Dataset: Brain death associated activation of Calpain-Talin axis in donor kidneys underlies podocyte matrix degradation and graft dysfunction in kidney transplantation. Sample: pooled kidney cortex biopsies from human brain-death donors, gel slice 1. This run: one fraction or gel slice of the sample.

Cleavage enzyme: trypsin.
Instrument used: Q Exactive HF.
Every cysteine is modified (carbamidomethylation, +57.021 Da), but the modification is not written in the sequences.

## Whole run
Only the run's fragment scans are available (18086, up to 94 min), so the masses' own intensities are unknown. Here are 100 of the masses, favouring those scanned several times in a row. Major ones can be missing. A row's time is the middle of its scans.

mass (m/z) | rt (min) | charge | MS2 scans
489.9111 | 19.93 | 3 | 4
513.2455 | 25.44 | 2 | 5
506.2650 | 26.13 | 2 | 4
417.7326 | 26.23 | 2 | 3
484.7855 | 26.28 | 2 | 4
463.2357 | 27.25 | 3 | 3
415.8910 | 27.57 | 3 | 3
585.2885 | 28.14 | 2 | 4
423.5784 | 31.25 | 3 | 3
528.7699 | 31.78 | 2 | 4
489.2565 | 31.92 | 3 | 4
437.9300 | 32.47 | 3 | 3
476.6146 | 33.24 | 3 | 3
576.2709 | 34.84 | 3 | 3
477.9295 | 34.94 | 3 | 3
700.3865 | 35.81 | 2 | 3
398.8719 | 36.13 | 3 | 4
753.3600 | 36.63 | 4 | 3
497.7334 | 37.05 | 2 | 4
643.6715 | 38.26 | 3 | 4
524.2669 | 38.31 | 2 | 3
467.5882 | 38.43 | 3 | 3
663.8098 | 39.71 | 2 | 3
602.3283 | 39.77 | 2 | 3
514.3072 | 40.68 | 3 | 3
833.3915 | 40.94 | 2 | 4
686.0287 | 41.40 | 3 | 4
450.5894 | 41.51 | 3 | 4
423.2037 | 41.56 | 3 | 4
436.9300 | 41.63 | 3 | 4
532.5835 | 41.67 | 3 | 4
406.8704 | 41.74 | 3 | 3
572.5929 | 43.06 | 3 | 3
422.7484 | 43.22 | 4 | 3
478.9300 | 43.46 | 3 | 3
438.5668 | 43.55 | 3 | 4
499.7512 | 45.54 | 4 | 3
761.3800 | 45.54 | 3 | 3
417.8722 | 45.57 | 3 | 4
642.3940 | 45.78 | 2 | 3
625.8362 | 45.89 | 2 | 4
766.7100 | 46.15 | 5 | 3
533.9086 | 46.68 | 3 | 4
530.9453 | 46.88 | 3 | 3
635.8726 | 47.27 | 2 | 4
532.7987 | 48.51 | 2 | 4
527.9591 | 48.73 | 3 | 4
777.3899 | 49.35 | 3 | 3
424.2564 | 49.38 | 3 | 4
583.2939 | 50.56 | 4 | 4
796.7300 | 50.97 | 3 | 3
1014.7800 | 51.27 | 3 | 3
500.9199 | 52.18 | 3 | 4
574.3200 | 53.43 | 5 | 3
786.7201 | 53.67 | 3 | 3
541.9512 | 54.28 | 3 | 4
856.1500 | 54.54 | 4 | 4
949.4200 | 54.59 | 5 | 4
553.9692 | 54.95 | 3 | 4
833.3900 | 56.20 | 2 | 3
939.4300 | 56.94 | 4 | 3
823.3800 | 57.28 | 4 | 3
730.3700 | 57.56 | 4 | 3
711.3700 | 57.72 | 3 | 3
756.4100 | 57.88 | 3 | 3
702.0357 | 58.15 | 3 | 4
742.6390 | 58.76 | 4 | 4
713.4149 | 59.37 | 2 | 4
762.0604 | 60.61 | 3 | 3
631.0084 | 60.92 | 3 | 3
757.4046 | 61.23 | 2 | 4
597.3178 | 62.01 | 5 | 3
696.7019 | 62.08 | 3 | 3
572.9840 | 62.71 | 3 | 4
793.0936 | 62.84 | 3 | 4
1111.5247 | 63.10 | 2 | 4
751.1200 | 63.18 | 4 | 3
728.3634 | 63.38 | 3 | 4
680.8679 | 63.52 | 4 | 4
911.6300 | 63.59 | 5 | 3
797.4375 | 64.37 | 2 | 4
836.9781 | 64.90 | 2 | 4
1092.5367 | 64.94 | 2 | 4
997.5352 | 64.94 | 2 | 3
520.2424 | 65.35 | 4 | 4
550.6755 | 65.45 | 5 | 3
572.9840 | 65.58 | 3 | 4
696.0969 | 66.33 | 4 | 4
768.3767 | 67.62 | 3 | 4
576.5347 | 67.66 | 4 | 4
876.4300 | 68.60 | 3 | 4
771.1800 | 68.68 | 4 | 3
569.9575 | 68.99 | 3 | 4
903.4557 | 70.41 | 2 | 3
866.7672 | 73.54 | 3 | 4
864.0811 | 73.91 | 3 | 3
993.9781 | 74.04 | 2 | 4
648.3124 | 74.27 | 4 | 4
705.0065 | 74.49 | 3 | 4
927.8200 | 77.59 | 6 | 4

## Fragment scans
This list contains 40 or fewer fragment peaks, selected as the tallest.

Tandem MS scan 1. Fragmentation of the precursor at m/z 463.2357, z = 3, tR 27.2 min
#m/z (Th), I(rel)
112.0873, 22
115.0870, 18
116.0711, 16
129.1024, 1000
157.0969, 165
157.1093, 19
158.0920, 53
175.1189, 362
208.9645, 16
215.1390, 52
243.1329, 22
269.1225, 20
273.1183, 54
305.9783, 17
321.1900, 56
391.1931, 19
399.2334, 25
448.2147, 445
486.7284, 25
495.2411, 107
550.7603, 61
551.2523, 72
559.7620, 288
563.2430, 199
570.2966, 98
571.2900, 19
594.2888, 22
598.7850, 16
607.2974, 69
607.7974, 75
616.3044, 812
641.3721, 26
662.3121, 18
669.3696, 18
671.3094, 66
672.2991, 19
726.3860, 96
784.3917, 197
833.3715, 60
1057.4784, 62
Best candidate: GVIERGNVDGTDR (almost certain, 99%)
Protein: Low-density lipoprotein receptor-related protein 2 (LRP2, P98164)
Peaks accounted for:
* 112.0873 = R-NH3 immonium
* 129.1024 = a2
* 157.0969 = b2
* 157.1093 = y1-H2O
* 158.0920 = y1-NH3
* 175.1189 = y1
* 215.1390 = internal IE-CO
* 243.1329 = internal IE
* 273.1183 = y2-NH3
* 391.1931 = y3
* 399.2334 = internal IER
* 448.2147 = y4
* 486.7284 = y9-NH3^2
* 495.2411 = y9^2
* 550.7603 = y10-H2O^2
* 551.2523 = y10-NH3^2
* 559.7620 = y10^2
* 563.2430 = y5
* 598.7850 = b12-NH3^2
* 607.2974 = b12^2
* 607.7974 = y11-NH3^2
* 616.3044 = y11^2
* 662.3121 = y6
* 726.3860 = b7
* 833.3715 = y8

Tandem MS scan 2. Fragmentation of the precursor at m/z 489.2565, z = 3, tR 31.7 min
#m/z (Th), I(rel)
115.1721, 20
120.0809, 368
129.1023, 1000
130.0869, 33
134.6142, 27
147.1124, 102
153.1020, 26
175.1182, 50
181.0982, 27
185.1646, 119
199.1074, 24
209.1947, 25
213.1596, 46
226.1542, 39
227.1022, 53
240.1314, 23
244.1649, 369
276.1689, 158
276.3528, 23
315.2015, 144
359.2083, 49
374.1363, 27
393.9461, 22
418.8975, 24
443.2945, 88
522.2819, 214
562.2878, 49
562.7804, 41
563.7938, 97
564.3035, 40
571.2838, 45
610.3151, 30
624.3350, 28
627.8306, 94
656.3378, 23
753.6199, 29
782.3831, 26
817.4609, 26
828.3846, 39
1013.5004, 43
Best candidate: FKM[Oxidation]PEM[Oxidation]NIKAPK (almost certain, 99%)
Protein: Neuroblast differentiation-associated protein AHNAK (AHNAK, Q09666)
Peaks accounted for:
* 120.0809 = F immonium
* 129.1023 = y1-H2O
* 130.0869 = y1-NH3
* 147.1124 = y1
* 199.1074 = internal PE-CO
* 226.1542 = y2-H2O
* 227.1022 = internal PE
* 244.1649 = y2
* 276.1689 = b2
* 315.2015 = y3
* 359.2083 = b3-CH4SO
* 374.1363 = internal M[Oxidation]PE
* 443.2945 = y4
* 522.2819 = y9^2
* 817.4609 = y7

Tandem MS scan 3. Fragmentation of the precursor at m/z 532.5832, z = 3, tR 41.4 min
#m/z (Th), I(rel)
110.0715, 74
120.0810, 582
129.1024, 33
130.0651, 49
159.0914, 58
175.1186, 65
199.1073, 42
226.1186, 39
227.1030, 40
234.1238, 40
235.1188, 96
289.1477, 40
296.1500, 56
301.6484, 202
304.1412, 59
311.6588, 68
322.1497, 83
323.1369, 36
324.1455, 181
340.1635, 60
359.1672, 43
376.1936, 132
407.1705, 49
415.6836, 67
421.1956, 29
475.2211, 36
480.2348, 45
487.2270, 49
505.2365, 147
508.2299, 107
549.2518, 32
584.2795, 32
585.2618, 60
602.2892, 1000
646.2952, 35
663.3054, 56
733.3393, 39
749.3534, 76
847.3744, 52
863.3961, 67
Best candidate: SPHWPQNFPENSR (almost certain, 99%)
Protein: Cubilin (CUBN, O60494)
Peaks accounted for:
* 110.0715 = H immonium
* 120.0810 = F immonium
* 159.0914 = W immonium
* 175.1186 = y1
* 199.1073 = internal PE-CO
* 226.1186 = internal PQ
* 227.1030 = internal PE
* 235.1188 = internal PH
* 296.1500 = internal HW-CO
* 301.6484 = y5^2
* 304.1412 = b3-H2O
* 322.1497 = b3
* 324.1455 = internal HW
* 340.1635 = internal PQN
* 359.1672 = y3-NH3
* 376.1936 = y3
* 415.6836 = b7-NH3^2
* 421.1956 = internal PHW
* 480.2348 = a4
* 487.2270 = y4-H2O
* 505.2365 = y4
* 508.2299 = b4
* 549.2518 = internal HWPQ
* 584.2795 = y5-H2O
* 585.2618 = y5-NH3
* 602.2892 = y5
* 733.3393 = b6
* 749.3534 = y6
* 847.3744 = b7
* 863.3961 = y7

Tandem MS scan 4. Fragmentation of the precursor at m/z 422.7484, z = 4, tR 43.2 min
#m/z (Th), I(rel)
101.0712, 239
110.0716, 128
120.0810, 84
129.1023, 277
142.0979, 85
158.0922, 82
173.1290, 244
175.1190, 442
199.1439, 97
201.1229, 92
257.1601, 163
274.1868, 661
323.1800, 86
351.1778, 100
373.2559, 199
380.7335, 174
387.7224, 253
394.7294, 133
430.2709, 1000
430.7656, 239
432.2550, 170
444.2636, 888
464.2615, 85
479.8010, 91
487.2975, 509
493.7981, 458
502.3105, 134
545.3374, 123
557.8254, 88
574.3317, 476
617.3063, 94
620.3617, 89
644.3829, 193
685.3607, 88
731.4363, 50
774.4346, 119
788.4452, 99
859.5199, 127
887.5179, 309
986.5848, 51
Best candidate: VGGHLRPGIVQSGGVVR (almost certain, 99%)
Protein: Basement membrane-specific heparan sulfate proteoglycan core protein (HSPG2, P98160)
Peaks accounted for:
* 101.0712 = Q immonium
* 110.0716 = H immonium
* 129.1023 = a2
* 158.0922 = y1-NH3
* 175.1190 = y1
* 199.1439 = internal VV
* 257.1601 = y2-NH3
* 274.1868 = y2
* 323.1800 = a4
* 351.1778 = b4
* 373.2559 = y3
* 387.7224 = b8^2
* 430.2709 = y4
* 444.2636 = b9^2
* 464.2615 = b5
* 487.2975 = y5
* 493.7981 = b10^2
* 557.8254 = b11^2
* 574.3317 = y6
* 620.3617 = b6
* 685.3607 = y7-NH3
* 774.4346 = b8
* 859.5199 = a9
* 887.5179 = b9
* 986.5848 = b10

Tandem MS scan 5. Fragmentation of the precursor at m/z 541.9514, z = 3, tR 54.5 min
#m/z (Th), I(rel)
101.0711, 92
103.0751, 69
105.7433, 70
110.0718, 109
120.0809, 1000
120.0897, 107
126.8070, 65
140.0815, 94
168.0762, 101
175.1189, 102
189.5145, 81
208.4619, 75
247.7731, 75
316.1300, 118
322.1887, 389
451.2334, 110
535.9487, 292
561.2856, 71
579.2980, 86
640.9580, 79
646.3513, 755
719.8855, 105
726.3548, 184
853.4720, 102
Best candidate: QGFPNRVVFQEFR (almost certain, 99%)
Protein: Myosin-9 (MYH9, P35579)
Peaks accounted for:
* 101.0711 = a1
* 120.0809 = F immonium
* 168.0762 = b2-H2O
* 175.1189 = y1
* 316.1300 = b3-NH3
* 322.1887 = y2
* 451.2334 = y3
* 535.9487 = p-H2O^3
* 561.2856 = y4-H2O
* 579.2980 = y4
* 646.3513 = y10^2
* 719.8855 = y11^2
* 726.3548 = y5

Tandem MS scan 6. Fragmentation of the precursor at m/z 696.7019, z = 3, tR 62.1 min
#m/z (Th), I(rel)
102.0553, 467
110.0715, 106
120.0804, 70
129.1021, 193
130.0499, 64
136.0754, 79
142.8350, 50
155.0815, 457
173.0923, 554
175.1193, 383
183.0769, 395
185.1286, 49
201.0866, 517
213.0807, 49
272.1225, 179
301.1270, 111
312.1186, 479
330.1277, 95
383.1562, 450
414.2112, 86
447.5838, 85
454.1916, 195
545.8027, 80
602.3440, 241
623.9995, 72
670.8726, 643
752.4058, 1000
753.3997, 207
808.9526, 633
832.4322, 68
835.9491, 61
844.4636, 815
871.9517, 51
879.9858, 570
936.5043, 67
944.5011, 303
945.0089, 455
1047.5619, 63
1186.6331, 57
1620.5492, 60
Best candidate: EAEAAIYHLQLFEELRR (almost certain, 99%)
Protein: Pyruvate kinase PKM (PKM, P14618)
Peaks accounted for:
* 102.0553 = a1
* 110.0715 = H immonium
* 120.0804 = F immonium
* 136.0754 = Y immonium
* 173.0923 = a2
* 175.1193 = y1
* 183.0769 = b2-H2O
* 185.1286 = internal AI
* 201.0866 = b2
* 272.1225 = internal AEA
* 301.1270 = internal YH
* 312.1186 = b3-H2O
* 330.1277 = b3
* 383.1562 = b4-H2O
* 414.2112 = internal IYH
* 454.1916 = b5-H2O
* 545.8027 = y8^2
* 602.3440 = y9^2
* 670.8726 = y10^2
* 752.4058 = y11^2
* 808.9526 = y12^2
* 832.4322 = y6-NH3
* 835.9491 = y13-NH3^2
* 844.4636 = y13^2
* 879.9858 = y14^2
* 944.5011 = y15^2
* 945.0089 = y15^2 iso1

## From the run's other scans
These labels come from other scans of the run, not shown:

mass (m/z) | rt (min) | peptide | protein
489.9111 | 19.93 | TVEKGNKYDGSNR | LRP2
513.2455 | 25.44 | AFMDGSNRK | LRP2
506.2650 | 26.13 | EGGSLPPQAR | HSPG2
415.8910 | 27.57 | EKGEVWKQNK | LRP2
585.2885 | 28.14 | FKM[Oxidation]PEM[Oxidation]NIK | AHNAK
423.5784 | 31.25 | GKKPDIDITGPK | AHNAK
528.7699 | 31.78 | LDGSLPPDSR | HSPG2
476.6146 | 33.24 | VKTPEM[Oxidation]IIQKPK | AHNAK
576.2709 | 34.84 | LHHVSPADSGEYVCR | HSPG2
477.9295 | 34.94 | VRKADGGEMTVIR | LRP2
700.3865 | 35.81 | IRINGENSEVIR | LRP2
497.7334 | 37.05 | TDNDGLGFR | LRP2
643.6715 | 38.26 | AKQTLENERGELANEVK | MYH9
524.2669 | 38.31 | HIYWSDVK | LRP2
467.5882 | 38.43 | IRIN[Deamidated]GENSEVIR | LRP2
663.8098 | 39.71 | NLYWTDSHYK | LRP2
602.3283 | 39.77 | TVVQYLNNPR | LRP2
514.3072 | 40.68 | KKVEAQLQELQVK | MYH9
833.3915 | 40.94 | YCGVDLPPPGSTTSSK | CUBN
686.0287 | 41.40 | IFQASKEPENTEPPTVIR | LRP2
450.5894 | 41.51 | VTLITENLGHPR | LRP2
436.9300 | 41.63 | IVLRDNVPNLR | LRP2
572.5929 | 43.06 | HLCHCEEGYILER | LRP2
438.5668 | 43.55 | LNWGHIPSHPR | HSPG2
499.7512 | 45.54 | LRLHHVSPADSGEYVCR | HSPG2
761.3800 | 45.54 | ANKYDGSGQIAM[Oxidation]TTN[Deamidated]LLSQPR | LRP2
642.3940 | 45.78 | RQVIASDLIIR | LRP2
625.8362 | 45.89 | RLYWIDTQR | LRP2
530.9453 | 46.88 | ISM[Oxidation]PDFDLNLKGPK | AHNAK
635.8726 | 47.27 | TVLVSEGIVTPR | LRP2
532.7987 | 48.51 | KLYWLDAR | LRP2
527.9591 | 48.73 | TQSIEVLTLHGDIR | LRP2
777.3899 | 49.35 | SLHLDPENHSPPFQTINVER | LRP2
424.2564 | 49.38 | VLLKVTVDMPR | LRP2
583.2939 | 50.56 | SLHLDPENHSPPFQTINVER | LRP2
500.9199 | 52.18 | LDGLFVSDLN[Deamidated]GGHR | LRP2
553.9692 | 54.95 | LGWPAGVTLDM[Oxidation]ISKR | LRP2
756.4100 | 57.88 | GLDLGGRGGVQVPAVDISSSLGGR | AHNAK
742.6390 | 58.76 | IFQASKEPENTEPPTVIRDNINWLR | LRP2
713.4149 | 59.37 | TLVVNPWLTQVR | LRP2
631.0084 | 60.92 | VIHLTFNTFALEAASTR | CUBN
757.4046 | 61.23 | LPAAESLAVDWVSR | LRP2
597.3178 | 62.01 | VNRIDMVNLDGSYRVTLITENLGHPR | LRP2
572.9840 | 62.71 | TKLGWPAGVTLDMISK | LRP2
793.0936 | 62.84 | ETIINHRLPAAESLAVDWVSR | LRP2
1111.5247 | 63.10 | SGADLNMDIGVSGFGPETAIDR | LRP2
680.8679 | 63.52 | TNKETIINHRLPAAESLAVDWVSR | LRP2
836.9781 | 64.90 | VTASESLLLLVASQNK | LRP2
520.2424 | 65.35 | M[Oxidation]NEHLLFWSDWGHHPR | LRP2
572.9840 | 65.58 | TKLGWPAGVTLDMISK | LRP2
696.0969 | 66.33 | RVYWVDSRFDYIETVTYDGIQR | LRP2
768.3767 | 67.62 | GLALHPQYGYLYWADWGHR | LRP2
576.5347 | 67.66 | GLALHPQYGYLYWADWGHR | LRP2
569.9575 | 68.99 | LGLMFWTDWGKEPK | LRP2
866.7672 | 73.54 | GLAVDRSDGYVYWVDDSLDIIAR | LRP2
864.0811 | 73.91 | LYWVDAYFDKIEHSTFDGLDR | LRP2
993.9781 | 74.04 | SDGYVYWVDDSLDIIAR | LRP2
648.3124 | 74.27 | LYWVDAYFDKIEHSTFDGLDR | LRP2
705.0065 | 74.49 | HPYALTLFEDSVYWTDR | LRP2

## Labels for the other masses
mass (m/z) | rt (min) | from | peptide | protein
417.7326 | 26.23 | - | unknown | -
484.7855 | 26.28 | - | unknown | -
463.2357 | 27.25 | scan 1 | GVIERGNVDGTDR | LRP2
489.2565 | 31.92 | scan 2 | FKM[Oxidation]PEM[Oxidation]NIKAPK | AHNAK
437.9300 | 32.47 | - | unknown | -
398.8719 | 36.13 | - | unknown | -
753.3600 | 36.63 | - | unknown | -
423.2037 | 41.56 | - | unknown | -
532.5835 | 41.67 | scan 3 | SPHWPQNFPENSR | CUBN
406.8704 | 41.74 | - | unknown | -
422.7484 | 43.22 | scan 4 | VGGHLRPGIVQSGGVVR | HSPG2
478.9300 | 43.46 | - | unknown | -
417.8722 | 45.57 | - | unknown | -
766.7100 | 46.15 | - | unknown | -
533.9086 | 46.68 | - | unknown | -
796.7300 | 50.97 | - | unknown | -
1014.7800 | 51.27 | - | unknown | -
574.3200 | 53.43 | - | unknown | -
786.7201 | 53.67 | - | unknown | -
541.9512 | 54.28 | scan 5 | QGFPNRVVFQEFR | MYH9
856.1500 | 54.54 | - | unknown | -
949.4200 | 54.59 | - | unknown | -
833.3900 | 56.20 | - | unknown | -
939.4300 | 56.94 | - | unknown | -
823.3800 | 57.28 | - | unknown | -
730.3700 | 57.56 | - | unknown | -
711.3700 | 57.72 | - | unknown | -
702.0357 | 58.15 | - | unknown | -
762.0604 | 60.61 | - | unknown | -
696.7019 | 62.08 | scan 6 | EAEAAIYHLQLFEELRR | PKM
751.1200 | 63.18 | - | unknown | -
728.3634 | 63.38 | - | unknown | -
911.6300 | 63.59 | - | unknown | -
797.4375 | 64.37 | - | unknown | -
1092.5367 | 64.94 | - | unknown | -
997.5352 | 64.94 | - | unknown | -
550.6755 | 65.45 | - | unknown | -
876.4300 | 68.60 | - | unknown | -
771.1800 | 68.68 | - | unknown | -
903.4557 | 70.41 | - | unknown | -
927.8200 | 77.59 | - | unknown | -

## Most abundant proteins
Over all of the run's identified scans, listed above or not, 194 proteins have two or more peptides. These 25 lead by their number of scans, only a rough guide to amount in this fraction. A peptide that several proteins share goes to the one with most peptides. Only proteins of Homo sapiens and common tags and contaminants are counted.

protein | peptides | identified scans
Low-density lipoprotein receptor-related protein 2 (LRP2, P98164) | 235 | 708
Neuroblast differentiation-associated protein AHNAK (AHNAK, Q09666) | 273 | 499
Basement membrane-specific heparan sulfate proteoglycan core protein (HSPG2, P98160) | 141 | 264
Myosin-9 (MYH9, P35579) | 133 | 211
Cubilin (CUBN, O60494) | 101 | 174
Plectin (PLEC, Q15149) | 150 | 165
Nesprin-2 (SYNE2, Q8WXH0) | 125 | 138
Collagen alpha-1(XII) chain (COL12A1, Q99715) | 105 | 121
Cytoplasmic dynein 1 heavy chain 1 (DYNC1H1, Q14204) | 94 | 106
Microtubule-actin cross-linking factor 1, isoforms 1/2/3/4/5 (MACF1, Q9UPN3) | 93 | 101
E3 ubiquitin-protein ligase UBR4 (UBR4, Q5T4S7) | 85 | 91
Spectrin beta chain, non-erythrocytic 1 (SPTBN1, Q01082) | 72 | 85
Prolow-density lipoprotein receptor-related protein 1 (LRP1, Q07954) | 70 | 85
Spectrin alpha chain, non-erythrocytic 1 (SPTAN1, Q13813) | 67 | 74
Agrin (AGRN, O00468) | 56 | 71
Laminin subunit alpha-5 (LAMA5, O15230) | 61 | 66
E3 ubiquitin-protein ligase HUWE1 (HUWE1, Q7Z6Z7) | 51 | 58
Myosin-10 (MYH10, P35580) | 49 | 54
Talin-1 (TLN1, Q9Y490) | 49 | 54
Lipopolysaccharide-responsive and beige-like anchor protein (LRBA, P50851) | 45 | 52
Tenascin-X (TNXB, P22105) | 40 | 50
Myosin-11 (MYH11, P35749) | 41 | 49
Filamin-A (FLNA, P21333) | 42 | 45
Clathrin heavy chain 1 (CLTC, Q00610) | 34 | 41
Apolipoprotein B-100 (APOB, P04114) | 37 | 40